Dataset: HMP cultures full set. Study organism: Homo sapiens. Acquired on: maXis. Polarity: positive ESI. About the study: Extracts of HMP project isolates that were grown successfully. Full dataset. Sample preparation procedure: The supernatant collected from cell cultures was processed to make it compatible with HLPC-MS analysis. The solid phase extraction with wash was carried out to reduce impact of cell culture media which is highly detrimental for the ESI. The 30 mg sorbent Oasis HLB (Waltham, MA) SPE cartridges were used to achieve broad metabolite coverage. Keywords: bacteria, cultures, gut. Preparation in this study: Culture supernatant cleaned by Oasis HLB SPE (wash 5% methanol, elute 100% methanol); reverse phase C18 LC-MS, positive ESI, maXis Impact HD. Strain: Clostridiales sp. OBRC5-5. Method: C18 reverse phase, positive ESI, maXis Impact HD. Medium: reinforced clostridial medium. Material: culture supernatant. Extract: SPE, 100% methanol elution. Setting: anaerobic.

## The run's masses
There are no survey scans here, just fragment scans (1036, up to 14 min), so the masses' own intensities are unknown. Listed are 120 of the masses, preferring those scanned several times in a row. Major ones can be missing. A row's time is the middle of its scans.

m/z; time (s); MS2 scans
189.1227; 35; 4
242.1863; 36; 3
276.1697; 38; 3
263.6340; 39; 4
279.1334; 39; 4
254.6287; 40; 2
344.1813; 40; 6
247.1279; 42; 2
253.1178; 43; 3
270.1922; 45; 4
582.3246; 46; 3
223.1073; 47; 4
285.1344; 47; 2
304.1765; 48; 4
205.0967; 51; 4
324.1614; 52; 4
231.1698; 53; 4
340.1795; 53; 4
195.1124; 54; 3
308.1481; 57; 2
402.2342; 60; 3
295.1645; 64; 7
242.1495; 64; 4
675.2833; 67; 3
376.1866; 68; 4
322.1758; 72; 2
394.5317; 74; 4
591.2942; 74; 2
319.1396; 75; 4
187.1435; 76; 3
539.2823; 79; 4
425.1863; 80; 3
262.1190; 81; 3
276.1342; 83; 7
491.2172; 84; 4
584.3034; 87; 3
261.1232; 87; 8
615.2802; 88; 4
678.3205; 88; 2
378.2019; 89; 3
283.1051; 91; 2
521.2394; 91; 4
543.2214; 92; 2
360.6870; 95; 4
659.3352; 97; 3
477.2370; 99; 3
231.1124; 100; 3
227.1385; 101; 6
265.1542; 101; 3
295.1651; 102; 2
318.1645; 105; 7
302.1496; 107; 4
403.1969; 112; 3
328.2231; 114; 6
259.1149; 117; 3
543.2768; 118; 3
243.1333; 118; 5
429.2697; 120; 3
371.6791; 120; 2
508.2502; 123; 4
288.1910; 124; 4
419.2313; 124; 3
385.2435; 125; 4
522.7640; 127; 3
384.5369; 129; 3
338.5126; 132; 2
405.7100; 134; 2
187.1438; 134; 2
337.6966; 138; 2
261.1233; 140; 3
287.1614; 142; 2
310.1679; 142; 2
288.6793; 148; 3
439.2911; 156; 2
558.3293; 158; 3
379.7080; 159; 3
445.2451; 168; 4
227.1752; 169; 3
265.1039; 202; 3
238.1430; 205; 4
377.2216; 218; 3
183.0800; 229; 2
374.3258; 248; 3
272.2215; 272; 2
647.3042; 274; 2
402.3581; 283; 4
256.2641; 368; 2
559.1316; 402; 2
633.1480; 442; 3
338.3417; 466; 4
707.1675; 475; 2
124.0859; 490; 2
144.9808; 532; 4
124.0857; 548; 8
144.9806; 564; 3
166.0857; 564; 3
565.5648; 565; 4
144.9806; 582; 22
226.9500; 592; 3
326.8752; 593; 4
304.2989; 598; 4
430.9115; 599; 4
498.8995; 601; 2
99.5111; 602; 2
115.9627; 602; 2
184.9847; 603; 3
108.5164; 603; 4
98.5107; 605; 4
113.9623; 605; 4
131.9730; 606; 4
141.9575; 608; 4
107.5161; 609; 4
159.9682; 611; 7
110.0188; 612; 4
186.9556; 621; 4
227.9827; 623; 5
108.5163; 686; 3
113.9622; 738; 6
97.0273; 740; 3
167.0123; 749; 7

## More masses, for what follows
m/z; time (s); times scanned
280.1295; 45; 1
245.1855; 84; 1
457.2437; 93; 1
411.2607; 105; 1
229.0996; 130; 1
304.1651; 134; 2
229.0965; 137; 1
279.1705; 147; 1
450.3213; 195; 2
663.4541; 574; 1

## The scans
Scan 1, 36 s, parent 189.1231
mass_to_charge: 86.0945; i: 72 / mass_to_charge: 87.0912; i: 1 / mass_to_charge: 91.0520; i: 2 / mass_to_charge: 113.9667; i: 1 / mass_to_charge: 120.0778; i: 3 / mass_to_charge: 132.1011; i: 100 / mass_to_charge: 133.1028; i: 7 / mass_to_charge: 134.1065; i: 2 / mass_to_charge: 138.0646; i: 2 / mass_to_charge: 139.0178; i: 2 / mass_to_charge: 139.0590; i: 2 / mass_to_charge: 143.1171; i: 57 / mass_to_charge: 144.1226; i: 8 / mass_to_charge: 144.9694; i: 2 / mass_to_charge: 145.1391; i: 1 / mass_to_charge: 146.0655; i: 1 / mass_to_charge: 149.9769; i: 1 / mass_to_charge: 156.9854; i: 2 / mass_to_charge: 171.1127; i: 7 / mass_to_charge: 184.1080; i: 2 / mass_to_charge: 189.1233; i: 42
C8H16N2O3, seen as [M+H]+. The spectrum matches Gly-Leu, CC(C)CC(NC(=O)CN)C(=O)O (MSI level 2). Isomers are not excluded.
Peak formulas, by exact mass:
- 132.1011 C6H14NO2+
- 143.1171 C7H15N2O+
- 171.1127 C8H15N2O2+
- 189.1233 precursor

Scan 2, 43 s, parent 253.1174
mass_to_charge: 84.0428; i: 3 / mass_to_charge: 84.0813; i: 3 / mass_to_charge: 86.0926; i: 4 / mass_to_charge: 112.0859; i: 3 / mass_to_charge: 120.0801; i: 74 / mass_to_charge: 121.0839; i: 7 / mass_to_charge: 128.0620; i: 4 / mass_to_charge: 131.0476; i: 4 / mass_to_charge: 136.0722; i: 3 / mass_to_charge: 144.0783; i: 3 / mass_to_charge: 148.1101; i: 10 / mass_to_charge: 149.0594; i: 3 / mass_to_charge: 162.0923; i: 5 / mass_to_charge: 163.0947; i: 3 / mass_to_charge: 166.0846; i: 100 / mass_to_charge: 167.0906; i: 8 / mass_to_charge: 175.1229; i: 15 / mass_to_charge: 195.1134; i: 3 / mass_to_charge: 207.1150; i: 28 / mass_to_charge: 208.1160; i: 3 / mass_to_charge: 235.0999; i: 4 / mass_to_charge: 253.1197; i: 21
[M+H]+ of C12H16N2O4. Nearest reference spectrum Ser-phe, NC(CO)C(=O)NC(Cc1ccccc1)C(=O)O; the fit is partial, so an isomer is as likely.
Peak formulas, by exact mass:
- 84.0428 C4H6NO+
- 84.0813 C5H10N+
- 120.0801 C8H10N+
- 131.0476 C9H7O+
- 149.0594 C9H9O2+
- 166.0846 C9H12NO2+

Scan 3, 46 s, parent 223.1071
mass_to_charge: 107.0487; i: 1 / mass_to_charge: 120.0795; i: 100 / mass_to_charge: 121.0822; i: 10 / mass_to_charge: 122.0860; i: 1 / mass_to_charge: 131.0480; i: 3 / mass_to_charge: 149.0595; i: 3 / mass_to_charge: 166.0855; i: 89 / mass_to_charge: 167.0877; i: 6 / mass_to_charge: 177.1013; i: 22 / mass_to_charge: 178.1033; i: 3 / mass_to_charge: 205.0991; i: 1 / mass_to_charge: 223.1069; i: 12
Neutral formula C11H14N2O3 ([M+H]+); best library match Glycyl-L-phenylalanine, SMILES NCC(=O)NC(Cc1ccccc1)C(=O)O. A positional isomer or stereoisomer could give the same spectrum.
Peak formulas, by exact mass:
- 120.0795 C8H10N+ phenylalanine immonium
- 131.0480 C9H7O+
- 149.0595 C9H9O2+ from *C(Cc1ccccc1)C(=O)O
- 166.0855 C9H12NO2+ from *NC(Cc1ccccc1)C(=O)O
- 177.1013 C10H13N2O+
- 223.1069 precursor

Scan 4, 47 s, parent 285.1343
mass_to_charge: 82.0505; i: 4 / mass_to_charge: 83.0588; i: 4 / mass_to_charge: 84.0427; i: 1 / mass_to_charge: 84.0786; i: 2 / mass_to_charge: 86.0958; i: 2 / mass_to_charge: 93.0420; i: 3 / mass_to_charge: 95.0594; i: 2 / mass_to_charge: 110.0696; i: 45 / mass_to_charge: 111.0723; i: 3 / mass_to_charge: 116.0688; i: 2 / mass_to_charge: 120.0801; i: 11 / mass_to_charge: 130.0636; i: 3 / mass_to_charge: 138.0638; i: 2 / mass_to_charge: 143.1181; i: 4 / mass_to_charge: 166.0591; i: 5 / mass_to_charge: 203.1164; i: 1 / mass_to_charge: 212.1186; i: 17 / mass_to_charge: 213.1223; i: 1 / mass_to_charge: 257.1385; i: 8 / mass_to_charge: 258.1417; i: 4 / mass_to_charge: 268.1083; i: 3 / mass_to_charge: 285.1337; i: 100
[M+H]+ of C15H16N4O2; a weak lead is CYCLO(-HIS-PHE), O=C1NC(Cc2cnc[nH]2)C(=O)NC1Cc1ccccc1 or something close to it. Likely class: Carboxylic acids and derivatives.
Peak formulas, by exact mass:
- 83.0588 C4H7N2+
- 86.0958 C5H12N+
- 95.0594 C5H7N2+
- 110.0696 C5H8N3+
- 120.0801 C8H10N+
- 130.0636 C9H8N+
- 138.0638 C6H8N3O+
- 166.0591 C7H8N3O2+
- 257.1385 C14H17N4O+
- 285.1337 precursor

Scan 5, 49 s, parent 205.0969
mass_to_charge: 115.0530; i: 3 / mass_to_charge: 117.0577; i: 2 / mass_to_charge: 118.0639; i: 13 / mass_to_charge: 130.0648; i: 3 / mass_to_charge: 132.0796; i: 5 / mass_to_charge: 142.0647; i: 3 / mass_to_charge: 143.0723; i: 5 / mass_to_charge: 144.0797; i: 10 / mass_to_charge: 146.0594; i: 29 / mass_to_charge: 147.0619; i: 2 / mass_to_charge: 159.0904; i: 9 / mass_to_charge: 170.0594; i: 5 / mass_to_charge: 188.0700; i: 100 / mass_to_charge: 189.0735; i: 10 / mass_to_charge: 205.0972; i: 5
Putatively Tryptophan (C11H12N2O2, [M+H]+): NC(Cc1c[nH]c2ccccc12)C(=O)O The isomer O=C(O)CNCc1c[nH]c2ccccc12 fits about as well.
Peak formulas, by exact mass:
- 115.0530 C9H7+
- 118.0639 C8H8N+
- 130.0648 C9H8N+
- 132.0796 C9H10N+
- 142.0647 C10H8N+
- 144.0797 C10H10N+
- 146.0594 C9H8NO+
- 159.0904 C10H11N2+
- 170.0594 C11H8NO+
- 188.0700 C11H10NO2+
- 205.0972 precursor

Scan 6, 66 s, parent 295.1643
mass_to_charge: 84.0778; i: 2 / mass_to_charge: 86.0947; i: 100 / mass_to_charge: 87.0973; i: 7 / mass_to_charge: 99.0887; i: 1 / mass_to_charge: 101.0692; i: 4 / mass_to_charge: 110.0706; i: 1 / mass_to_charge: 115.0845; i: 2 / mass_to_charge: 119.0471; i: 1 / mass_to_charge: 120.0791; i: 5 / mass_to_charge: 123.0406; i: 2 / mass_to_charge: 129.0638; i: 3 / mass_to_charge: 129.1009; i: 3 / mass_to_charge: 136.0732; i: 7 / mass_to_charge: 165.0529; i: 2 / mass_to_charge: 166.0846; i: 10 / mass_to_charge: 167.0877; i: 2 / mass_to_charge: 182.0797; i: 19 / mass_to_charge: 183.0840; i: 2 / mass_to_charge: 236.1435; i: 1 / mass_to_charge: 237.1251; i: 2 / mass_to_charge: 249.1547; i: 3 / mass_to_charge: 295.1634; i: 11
[M+H]+ of C15H22N2O4; a weak lead is H-Leu-Tyr-OH, CC(C)CC(N)C(=O)NC(Cc1ccc(O)cc1)C(=O)O or something close to it. Likely class: Carboxylic acids and derivatives.
Peak formulas, by exact mass:
- 86.0947 C5H12N+
- 120.0791 C8H10N+
- 166.0846 C9H12NO2+
- 182.0797 C9H12NO3+
- 295.1634 precursor

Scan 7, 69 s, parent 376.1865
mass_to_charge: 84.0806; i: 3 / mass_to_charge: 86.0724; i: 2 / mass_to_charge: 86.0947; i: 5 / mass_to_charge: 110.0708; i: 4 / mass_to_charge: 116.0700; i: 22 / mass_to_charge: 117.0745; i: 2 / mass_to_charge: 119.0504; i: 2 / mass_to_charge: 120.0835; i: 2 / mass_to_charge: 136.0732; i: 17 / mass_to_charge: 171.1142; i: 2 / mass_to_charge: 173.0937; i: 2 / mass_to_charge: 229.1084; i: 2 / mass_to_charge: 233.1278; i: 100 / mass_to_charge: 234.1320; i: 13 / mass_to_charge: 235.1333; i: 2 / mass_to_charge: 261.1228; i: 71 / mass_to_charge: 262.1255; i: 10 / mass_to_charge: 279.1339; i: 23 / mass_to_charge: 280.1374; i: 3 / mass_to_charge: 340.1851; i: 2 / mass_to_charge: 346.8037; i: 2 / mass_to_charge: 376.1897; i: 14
Likely Pro-Tyr-Pro, O=C(NC(Cc1ccc(O)cc1)C(=O)N1CCCC1C(=O)O)C1CCCN1 or a close isomer (C19H25N3O5, [M+H]+).
Peak formulas, by exact mass:
- 86.0947 C5H12N+
- 110.0708 C5H8N3+
- 116.0700 C5H10NO2+
- 233.1278 C13H17N2O2+
- 261.1228 C14H17N2O3+
- 279.1339 C17H17N3O+•

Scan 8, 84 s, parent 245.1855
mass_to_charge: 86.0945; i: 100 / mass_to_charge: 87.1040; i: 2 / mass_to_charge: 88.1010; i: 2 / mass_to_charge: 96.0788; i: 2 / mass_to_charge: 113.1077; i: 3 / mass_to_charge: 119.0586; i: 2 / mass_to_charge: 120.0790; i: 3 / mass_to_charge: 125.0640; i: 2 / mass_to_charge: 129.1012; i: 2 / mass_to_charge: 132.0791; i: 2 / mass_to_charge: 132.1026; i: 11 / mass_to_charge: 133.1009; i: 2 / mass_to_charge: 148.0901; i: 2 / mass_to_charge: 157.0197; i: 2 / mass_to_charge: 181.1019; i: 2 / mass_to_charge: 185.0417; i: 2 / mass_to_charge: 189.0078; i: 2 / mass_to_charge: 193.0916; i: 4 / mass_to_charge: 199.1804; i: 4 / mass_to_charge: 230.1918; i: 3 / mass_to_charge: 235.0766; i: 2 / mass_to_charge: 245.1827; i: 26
[M+H]+ of C12H24N2O3; a weak lead is Leucylleucine, CC(C)CC(N)C(=O)NC(CC(C)C)C(=O)O or something close to it.
Peak formulas, by exact mass:
- 86.0945 C5H12N+
- 199.1804 C11H23N2O+
- 245.1827 precursor

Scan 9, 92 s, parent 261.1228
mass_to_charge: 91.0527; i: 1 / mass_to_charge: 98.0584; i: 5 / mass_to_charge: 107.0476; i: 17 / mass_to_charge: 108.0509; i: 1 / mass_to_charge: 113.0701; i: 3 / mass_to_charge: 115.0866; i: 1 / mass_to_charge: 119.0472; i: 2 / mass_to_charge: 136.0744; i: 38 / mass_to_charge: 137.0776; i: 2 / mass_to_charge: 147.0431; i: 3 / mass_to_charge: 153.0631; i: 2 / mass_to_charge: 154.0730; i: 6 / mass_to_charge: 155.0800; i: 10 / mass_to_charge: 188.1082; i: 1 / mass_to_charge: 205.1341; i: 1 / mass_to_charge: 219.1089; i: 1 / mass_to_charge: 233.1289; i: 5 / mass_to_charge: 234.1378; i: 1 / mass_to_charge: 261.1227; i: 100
Formula C14H16N2O3, ion [M+H]+. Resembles cyclo(tyrosyl-prolyl) (O=C1C(Cc2ccc(O)cc2)N=C(O)C2CCCN12) but not peak for peak; possibly an isomer.
Peak formulas, by exact mass:
- 91.0527 C7H7+
- 98.0584 C5H8NO+
- 107.0476 C7H7O+
- 113.0701 C5H9N2O+
- 119.0472 C8H7O+
- 136.0744 C8H10NO+
- 147.0431 C9H7O2+
- 154.0730 C7H10N2O2+•
- 155.0800 C7H11N2O2+
- 261.1227 precursor

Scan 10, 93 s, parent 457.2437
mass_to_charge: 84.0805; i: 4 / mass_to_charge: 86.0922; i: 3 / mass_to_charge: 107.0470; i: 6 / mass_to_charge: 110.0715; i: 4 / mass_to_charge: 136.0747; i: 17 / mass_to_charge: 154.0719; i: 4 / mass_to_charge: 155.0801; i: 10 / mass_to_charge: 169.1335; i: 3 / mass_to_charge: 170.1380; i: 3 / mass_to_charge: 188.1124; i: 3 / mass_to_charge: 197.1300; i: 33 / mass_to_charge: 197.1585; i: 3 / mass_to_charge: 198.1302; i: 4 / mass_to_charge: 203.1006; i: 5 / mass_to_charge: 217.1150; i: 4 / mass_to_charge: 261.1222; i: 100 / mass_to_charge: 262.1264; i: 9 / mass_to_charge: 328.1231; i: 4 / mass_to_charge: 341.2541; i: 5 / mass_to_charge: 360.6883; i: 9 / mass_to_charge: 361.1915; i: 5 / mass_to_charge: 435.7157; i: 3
[M+H]+ of C24H32N4O5; a weak lead is Mabetailiamide, CC(C)C1NC(=O)C2CCCN2C(=O)C(Cc2ccc(O)cc2)NC(=O)C2CCCN2C1=O or something close to it.
Peak formulas, by exact mass:
- 136.0747 C8H10NO+
- 155.0801 C7H11N2O2+
- 197.1300 C15H17+
- 203.1006 C8H15N2O4+
- 261.1222 C14H17N2O3+
- 341.2541 C22H33N2O+

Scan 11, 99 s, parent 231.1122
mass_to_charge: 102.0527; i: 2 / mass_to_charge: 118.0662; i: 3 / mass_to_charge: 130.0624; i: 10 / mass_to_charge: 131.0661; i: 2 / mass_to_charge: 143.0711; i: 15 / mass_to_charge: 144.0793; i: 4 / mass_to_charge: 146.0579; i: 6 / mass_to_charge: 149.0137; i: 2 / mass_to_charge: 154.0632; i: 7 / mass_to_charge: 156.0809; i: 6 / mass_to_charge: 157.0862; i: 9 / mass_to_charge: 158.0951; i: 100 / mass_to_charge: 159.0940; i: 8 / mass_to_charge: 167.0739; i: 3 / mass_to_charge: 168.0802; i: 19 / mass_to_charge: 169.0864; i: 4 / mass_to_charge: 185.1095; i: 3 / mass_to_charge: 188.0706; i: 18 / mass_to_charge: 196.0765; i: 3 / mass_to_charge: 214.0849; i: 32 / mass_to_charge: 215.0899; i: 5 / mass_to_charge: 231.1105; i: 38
Tetrahydroharman-3-carboxylic acid, C13H14N2O2, [M+H]+, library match (level 2). SMILES C1(C)NC(C(=O)O)Cc2c1[nH]c1ccccc21.
Peak formulas, by exact mass:
- 143.0711 C10H9N+•
- 144.0793 C10H10N+
- 146.0579 C9H8NO+
- 154.0632 C11H8N+
- 158.0951 C11H12N+
- 168.0802 C12H10N+
- 214.0849 C13H12NO2+
- 231.1105 precursor

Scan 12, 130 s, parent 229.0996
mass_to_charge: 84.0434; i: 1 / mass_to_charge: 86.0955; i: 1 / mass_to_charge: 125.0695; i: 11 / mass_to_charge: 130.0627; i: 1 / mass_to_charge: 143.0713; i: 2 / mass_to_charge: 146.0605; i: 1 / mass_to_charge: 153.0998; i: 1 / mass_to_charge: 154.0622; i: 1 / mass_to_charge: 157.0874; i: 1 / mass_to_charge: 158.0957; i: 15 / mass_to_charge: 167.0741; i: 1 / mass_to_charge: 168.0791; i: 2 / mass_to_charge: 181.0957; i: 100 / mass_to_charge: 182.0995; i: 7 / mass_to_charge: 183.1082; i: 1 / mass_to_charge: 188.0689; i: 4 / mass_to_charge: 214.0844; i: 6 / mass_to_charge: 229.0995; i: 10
[M+H]+ of C10H16N2O2S; a weak lead is cyclo(methionylpropyl), CSCCC1NC(=O)C2CCCN2C1=O or something close to it. Likely class: Carboxylic acids and derivatives.
Peak formulas, by exact mass:
- 125.0695 C6H9N2O+
- 181.0957 C9H13N2O2+
- 229.0995 precursor

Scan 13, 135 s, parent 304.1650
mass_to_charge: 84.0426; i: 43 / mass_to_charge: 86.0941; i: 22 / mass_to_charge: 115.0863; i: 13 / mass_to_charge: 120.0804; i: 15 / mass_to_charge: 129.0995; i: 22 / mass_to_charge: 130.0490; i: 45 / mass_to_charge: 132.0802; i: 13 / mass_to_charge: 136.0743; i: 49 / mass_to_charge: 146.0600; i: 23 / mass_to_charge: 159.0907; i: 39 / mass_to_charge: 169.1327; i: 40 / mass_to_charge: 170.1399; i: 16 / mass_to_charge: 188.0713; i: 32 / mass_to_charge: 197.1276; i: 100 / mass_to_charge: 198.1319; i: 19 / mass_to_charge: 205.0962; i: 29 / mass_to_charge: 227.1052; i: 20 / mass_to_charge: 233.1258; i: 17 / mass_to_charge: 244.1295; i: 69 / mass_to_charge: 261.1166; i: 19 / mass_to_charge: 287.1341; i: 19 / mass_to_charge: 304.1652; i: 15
[M+H]+ of C16H21N3O3; a weak lead is Val-trp, CC(C)C(N)C(=O)NC(Cc1c[nH]c2ccccc12)C(=O)O or something close to it.
Peak formulas, by exact mass:
- 84.0426 C4H6NO+
- 115.0863 C5H11N2O+
- 120.0804 C8H10N+
- 130.0490 C5H8NO3+
- 132.0802 C9H10N+
- 136.0743 C8H10NO+
- 146.0600 C9H8NO+
- 159.0907 C10H11N2+
- 169.1327 C9H17N2O+
- 197.1276 C10H17N2O2+
- 205.0962 C11H13N2O2+
- 227.1052 C15H15O2+
- 233.1258 C13H17N2O2+
- 244.1295 C15H18NO2+
- 304.1652 precursor
Candidates for C16H21N3O3 [M+H]+, with the chance of each:
- Val-trp, CC(C)C(N)C(=O)NC(Cc1c[nH]c2ccccc12)C(=O)O: 0.19
- tryptophylvaline, CC(C)C(NC(=O)C(N)Cc1c[nH]c2ccccc12)C(=O)O: 0.17
- none of these: 0.64

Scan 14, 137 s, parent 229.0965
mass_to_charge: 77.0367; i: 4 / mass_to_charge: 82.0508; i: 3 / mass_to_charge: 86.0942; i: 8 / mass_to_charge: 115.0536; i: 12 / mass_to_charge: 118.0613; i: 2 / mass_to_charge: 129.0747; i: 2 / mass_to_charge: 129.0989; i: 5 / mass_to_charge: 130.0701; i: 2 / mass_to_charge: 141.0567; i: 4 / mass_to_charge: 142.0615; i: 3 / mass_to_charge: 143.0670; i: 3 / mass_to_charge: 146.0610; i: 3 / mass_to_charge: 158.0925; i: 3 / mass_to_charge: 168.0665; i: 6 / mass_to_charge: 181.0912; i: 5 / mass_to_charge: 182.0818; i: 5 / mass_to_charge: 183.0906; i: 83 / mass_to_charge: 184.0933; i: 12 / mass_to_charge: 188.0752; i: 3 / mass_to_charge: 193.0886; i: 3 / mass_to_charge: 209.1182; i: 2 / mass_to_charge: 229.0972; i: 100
Tentatively CC1=NC(C(=O)O)Cc2c1[nH]c1ccccc21 (C13H12N2O2, [M+H]+). A better scan would help confirm this.
Peak formulas, by exact mass:
- 115.0536 C9H7+
- 183.0906 C12H11N2+
- 229.0972 precursor
Candidates for C13H12N2O2 [M+H]+, with the chance of each:
- CC1=NC(C(=O)O)Cc2c1[nH]c1ccccc21: 0.56
- none of these: 0.44

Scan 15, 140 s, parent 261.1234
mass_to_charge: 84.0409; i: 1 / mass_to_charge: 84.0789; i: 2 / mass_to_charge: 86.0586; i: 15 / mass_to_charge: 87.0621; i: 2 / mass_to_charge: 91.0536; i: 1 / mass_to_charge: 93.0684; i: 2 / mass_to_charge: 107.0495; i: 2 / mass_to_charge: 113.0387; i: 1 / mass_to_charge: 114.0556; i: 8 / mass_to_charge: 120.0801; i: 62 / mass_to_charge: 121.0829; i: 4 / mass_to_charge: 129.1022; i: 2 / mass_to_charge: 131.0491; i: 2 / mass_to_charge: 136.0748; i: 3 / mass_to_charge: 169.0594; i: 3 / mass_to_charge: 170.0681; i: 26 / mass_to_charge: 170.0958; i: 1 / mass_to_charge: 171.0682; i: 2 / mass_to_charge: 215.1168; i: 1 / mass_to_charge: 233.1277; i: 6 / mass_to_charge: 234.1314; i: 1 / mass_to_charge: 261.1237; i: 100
Formula C14H16N2O3, ion [M+H]+. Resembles cyclo(Phe-4-Hyp) (O=C1NC(Cc2ccccc2)C(=O)N2CC(O)CC12) but not peak for peak; possibly an isomer.
Peak formulas, by exact mass:
- 120.0801 C8H10N+
- 131.0491 C9H7O+
- 170.0681 C7H10N2O3+•
- 215.1168 C13H15N2O+
- 233.1277 C13H17N2O2+
- 261.1237 precursor

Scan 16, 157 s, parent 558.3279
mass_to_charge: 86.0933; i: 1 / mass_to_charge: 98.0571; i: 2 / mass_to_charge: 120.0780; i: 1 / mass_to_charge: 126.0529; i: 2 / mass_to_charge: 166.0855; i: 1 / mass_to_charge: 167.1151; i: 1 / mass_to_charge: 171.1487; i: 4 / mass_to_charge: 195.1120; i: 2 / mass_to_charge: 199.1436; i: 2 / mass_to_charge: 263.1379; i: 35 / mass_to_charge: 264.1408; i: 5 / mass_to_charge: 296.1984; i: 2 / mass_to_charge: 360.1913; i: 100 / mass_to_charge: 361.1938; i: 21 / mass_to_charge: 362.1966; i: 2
Likely CC(C)C(N)C(=O)NC(C(=O)N1CCCC1C(=O)N1CCCC1C(=O)NC(Cc1ccccc1)C(=O)O)C(C)C or a close isomer (C29H43N5O6, [M+H]+). Likely class: Polypeptides.
Peak formulas, by exact mass:
- 171.1487 C9H19N2O+
- 263.1379 C14H19N2O3+
- 360.1913 C19H26N3O4+

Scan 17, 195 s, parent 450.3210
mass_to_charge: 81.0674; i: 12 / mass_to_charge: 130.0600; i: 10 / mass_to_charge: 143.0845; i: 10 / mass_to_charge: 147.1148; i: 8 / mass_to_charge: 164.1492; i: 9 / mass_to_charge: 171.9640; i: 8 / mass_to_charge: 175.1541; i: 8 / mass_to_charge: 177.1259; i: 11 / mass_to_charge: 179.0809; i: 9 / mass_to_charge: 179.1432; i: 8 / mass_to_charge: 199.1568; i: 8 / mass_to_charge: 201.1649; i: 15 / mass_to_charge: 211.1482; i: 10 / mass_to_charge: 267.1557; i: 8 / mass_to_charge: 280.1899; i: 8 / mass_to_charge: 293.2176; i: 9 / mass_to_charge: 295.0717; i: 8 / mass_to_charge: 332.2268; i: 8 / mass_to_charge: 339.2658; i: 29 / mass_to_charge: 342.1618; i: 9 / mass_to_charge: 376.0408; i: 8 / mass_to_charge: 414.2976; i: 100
Tentatively glycodeoxycholic acid, CC(CCC(=O)NCC(=O)O)C1CCC2C3CCC4CC(O)CCC4(C)C3CC(O)C12C (C26H43NO5, [M+H]+). Likely class: Steroids and steroid derivatives.
Peak formulas, by exact mass:
- 143.0845 C11H11+
- 147.1148 C11H15+
- 177.1259 C12H17O+
- 267.1557 C15H23O4+
- 280.1899 C16H26NO3+
- 339.2658 C24H35O+
- 414.2976 C26H40NO3+
Candidates for C26H43NO5 [M+H]+, with the chance of each:
- glycodeoxycholic acid, CC(CCC(=O)NCC(=O)O)C1CCC2C3CCC4CC(O)CCC4(C)C3CC(O)C12C: 0.57
- CC(CCC(=O)OC(=O)CN)C1CCC2C3C(O)CC4CC(O)CCC4(C)C3CCC12C: 0.06
- none of these: 0.37

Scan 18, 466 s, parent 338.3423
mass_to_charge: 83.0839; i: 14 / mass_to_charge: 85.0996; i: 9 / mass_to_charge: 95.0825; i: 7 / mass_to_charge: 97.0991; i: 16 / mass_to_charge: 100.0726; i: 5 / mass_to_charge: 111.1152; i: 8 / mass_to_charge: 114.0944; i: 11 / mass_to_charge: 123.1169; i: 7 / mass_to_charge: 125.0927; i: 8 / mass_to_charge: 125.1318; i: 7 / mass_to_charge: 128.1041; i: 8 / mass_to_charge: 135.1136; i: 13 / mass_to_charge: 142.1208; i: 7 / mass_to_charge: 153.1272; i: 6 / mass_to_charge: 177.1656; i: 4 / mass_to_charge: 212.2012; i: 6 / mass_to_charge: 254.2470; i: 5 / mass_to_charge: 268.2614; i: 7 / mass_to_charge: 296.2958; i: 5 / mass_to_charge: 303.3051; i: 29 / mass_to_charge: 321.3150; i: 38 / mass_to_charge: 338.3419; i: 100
Lipid FA 22:1 amide (C22H43NO, [M+H]+); chains and positions are not fixed.

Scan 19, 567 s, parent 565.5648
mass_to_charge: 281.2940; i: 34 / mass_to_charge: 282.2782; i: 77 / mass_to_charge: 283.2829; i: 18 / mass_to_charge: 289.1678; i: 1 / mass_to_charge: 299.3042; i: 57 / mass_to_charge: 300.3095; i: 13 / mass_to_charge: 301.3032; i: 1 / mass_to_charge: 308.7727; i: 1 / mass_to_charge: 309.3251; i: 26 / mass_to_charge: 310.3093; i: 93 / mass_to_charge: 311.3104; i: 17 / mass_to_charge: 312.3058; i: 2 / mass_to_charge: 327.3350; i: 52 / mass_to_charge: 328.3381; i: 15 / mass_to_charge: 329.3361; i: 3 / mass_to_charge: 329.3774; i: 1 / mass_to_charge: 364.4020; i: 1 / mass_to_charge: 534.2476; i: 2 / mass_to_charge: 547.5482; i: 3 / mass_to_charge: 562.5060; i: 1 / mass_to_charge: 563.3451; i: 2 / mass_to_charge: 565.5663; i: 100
Likely N-[2-(hexadecanoylamino)ethyl]octadecanamide, CCCCCCCCCCCCCCCCCC(=O)NCCNC(=O)CCCCCCCCCCCCCCC or a close isomer (C36H72N2O2, [M+H]+).
Peak formulas, by exact mass:
- 281.2940 C18H37N2+
- 282.2782 C18H36NO+
- 299.3042 C18H39N2O+
- 309.3251 C20H41N2+
- 310.3093 C20H40NO+
- 327.3350 C20H43N2O+
- 565.5663 precursor

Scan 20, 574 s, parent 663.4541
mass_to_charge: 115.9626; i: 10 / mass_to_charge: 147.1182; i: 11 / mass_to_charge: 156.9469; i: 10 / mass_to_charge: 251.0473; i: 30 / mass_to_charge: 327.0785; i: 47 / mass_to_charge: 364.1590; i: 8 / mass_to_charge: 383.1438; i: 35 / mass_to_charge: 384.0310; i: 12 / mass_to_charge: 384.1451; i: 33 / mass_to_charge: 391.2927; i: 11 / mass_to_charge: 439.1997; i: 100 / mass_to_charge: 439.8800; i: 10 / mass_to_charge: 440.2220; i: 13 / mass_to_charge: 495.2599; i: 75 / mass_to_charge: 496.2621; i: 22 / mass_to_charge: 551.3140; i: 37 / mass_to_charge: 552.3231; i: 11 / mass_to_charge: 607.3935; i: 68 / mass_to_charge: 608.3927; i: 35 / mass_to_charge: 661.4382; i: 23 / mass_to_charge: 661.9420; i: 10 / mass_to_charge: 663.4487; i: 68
Likely Tris(2,4-di-tert-butylphenyl)phosphate, CC(C)(C)c1ccc(OP(=O)(Oc2ccc(C(C)(C)C)cc2C(C)(C)C)Oc2ccc(C(C)(C)C)cc2C(C)(C)C)c(C(C)(C)C)c1 (C42H63O4P, [M+H]+).

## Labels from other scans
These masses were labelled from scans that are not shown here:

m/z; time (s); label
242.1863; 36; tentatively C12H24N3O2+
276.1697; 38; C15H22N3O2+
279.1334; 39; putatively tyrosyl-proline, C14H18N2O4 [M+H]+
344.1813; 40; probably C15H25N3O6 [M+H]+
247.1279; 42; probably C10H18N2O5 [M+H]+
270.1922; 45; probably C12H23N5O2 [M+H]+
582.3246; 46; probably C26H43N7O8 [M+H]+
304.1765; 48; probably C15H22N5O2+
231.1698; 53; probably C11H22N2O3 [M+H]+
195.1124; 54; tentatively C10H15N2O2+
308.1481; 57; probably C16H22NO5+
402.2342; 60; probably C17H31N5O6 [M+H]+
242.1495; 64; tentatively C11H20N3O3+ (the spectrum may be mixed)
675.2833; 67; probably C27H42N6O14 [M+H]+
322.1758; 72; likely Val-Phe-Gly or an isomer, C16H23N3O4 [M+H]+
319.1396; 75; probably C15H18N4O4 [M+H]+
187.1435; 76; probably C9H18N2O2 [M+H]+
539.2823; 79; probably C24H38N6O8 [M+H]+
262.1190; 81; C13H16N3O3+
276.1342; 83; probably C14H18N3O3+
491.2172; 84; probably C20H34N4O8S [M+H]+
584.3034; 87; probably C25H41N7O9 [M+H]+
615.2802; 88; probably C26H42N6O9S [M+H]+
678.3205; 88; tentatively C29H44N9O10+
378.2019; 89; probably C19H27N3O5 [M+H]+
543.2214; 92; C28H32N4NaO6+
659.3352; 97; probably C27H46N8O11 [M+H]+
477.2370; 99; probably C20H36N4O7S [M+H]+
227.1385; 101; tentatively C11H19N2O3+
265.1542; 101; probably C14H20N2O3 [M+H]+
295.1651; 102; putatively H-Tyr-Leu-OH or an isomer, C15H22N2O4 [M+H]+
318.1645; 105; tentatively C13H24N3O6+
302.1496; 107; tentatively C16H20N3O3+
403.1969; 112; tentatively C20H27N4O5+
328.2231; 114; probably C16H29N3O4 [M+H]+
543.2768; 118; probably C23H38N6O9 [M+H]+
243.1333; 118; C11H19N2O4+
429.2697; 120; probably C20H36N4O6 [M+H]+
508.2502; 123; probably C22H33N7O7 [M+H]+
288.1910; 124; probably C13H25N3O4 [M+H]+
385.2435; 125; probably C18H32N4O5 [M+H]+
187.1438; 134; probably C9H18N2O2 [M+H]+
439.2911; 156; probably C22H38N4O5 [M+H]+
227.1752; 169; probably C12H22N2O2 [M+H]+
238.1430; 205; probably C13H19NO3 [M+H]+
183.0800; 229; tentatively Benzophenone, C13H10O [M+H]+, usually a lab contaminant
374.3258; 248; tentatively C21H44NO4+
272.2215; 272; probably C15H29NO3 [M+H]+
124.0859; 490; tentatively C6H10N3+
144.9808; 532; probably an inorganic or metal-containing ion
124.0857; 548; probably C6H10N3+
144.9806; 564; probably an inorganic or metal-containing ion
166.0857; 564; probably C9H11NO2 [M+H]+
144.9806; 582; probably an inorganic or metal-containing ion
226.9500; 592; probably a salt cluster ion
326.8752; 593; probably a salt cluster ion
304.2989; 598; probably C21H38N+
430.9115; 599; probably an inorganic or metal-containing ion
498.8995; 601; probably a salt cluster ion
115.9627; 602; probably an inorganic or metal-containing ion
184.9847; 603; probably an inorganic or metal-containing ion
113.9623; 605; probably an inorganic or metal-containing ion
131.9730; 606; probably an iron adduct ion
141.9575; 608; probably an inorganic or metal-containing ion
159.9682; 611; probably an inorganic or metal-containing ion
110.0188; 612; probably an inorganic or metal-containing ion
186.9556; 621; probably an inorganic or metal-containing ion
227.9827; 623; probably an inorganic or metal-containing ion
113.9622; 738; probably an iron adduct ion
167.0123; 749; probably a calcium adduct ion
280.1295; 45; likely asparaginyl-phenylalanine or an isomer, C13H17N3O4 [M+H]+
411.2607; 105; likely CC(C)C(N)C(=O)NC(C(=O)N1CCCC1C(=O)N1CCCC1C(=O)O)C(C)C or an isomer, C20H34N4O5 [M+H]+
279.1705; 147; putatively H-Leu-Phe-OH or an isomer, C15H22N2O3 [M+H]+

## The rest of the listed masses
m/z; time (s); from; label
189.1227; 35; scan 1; putatively Gly-Leu or an isomer, C8H16N2O3 [M+H]+
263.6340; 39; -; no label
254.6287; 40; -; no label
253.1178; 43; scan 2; tentatively Ser-phe or an isomer, C12H16N2O4 [M+H]+
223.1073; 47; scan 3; putatively Glycyl-L-phenylalanine, C11H14N2O3 [M+H]+
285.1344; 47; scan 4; tentatively CYCLO(-HIS-PHE) or an isomer, C15H16N4O2 [M+H]+
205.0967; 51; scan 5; putatively Tryptophan or an isomer, C11H12N2O2 [M+H]+
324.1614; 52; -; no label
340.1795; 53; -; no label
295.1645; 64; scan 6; tentatively H-Leu-Tyr-OH or an isomer, C15H22N2O4 [M+H]+
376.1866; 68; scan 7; likely Pro-Tyr-Pro or an isomer, C19H25N3O5 [M+H]+
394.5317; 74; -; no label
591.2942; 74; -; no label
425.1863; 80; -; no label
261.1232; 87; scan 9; tentatively cyclo(tyrosyl-prolyl) or an isomer, C14H16N2O3 [M+H]+
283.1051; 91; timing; probably [M+Na]+ of the molecule that gives 261.1232 (tentatively cyclo(tyrosyl-prolyl) or an isomer)
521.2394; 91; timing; probably [2M+H]+ of the molecule that gives 261.1232 (tentatively cyclo(tyrosyl-prolyl) or an isomer)
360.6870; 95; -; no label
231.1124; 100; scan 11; putatively Tetrahydroharman-3-carboxylic acid, C13H14N2O2 [M+H]+
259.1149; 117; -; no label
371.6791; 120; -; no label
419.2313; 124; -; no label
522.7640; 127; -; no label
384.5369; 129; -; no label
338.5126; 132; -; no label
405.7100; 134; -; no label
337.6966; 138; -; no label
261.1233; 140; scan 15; tentatively cyclo(Phe-4-Hyp) or an isomer, C14H16N2O3 [M+H]+
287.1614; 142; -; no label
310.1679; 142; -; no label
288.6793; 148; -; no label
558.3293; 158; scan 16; likely CC(C)C(N)C(=O)NC(C(=O)N1CCCC1C(=O)N1CCCC1C(=O)NC(Cc1ccccc1)C(=O)O)C(C)C or an isomer, C29H43N5O6 [M+H]+
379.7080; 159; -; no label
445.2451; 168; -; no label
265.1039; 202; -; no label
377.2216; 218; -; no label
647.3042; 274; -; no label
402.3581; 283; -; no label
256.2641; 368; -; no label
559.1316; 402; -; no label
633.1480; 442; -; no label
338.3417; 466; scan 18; likely FA 22:1 amide, C22H43NO [M+H]+, usually a lab contaminant
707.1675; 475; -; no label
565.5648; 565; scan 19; likely N-[2-(hexadecanoylamino)ethyl]octadecanamide or an isomer, C36H72N2O2 [M+H]+, usually a lab contaminant
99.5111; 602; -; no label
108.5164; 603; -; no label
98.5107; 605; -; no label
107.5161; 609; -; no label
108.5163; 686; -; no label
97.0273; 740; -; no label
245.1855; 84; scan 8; tentatively Leucylleucine or an isomer, C12H24N2O3 [M+H]+
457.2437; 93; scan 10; tentatively Mabetailiamide or an isomer, C24H32N4O5 [M+H]+
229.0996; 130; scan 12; tentatively cyclo(methionylpropyl) or an isomer, C10H16N2O2S [M+H]+
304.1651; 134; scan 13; tentatively Val-trp or an isomer, C16H21N3O3 [M+H]+
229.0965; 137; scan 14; tentatively CC1=NC(C(=O)O)Cc2c1[nH]c1ccccc21, C13H12N2O2 [M+H]+
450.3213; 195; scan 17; tentatively glycodeoxycholic acid, C26H43NO5 [M+H]+
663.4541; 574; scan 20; likely Tris(2,4-di-tert-butylphenyl)phosphate, C42H63O4P [M+H]+, usually a lab contaminant

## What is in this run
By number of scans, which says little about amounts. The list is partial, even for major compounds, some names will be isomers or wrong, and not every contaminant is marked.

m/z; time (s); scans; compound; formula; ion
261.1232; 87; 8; tentatively cyclo(tyrosyl-prolyl) or an isomer; C14H16N2O3; [M+H]+
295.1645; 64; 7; tentatively H-Leu-Tyr-OH or an isomer; C15H22N2O4; [M+H]+
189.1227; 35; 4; putatively Gly-Leu or an isomer; C8H16N2O3; [M+H]+
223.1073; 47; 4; putatively Glycyl-L-phenylalanine; C11H14N2O3; [M+H]+
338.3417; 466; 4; likely FA 22:1 amide, usually a lab contaminant; C22H43NO; [M+H]+
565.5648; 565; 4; likely N-[2-(hexadecanoylamino)ethyl]octadecanamide or an isomer, usually a lab contaminant; C36H72N2O2; [M+H]+
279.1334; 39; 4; putatively tyrosyl-proline; C14H18N2O4; [M+H]+
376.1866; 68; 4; likely Pro-Tyr-Pro or an isomer; C19H25N3O5; [M+H]+
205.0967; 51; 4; putatively Tryptophan or an isomer; C11H12N2O2; [M+H]+
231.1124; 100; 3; putatively Tetrahydroharman-3-carboxylic acid; C13H14N2O2; [M+H]+
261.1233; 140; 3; tentatively cyclo(Phe-4-Hyp) or an isomer; C14H16N2O3; [M+H]+
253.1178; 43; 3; tentatively Ser-phe or an isomer; C12H16N2O4; [M+H]+
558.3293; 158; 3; likely CC(C)C(N)C(=O)NC(C(=O)N1CCCC1C(=O)N1CCCC1C(=O)NC(Cc1ccccc1)C(=O)O)C(C)C or an isomer; C29H43N5O6; [M+H]+
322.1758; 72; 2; likely Val-Phe-Gly or an isomer; C16H23N3O4; [M+H]+
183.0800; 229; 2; tentatively Benzophenone, usually a lab contaminant; C13H10O; [M+H]+
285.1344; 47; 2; tentatively CYCLO(-HIS-PHE) or an isomer; C15H16N4O2; [M+H]+
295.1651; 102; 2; putatively H-Tyr-Leu-OH or an isomer; C15H22N2O4; [M+H]+
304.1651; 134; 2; tentatively Val-trp or an isomer; C16H21N3O3; [M+H]+
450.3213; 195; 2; tentatively glycodeoxycholic acid; C26H43NO5; [M+H]+
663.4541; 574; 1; likely Tris(2,4-di-tert-butylphenyl)phosphate, usually a lab contaminant; C42H63O4P; [M+H]+
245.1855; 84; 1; tentatively Leucylleucine or an isomer; C12H24N2O3; [M+H]+
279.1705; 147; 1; putatively H-Leu-Phe-OH or an isomer; C15H22N2O3; [M+H]+
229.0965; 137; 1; tentatively CC1=NC(C(=O)O)Cc2c1[nH]c1ccccc21; C13H12N2O2; [M+H]+
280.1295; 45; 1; likely asparaginyl-phenylalanine or an isomer; C13H17N3O4; [M+H]+
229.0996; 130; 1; tentatively cyclo(methionylpropyl) or an isomer; C10H16N2O2S; [M+H]+
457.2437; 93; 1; tentatively Mabetailiamide or an isomer; C24H32N4O5; [M+H]+
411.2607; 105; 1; likely CC(C)C(N)C(=O)NC(C(=O)N1CCCC1C(=O)N1CCCC1C(=O)O)C(C)C or an isomer; C20H34N4O5; [M+H]+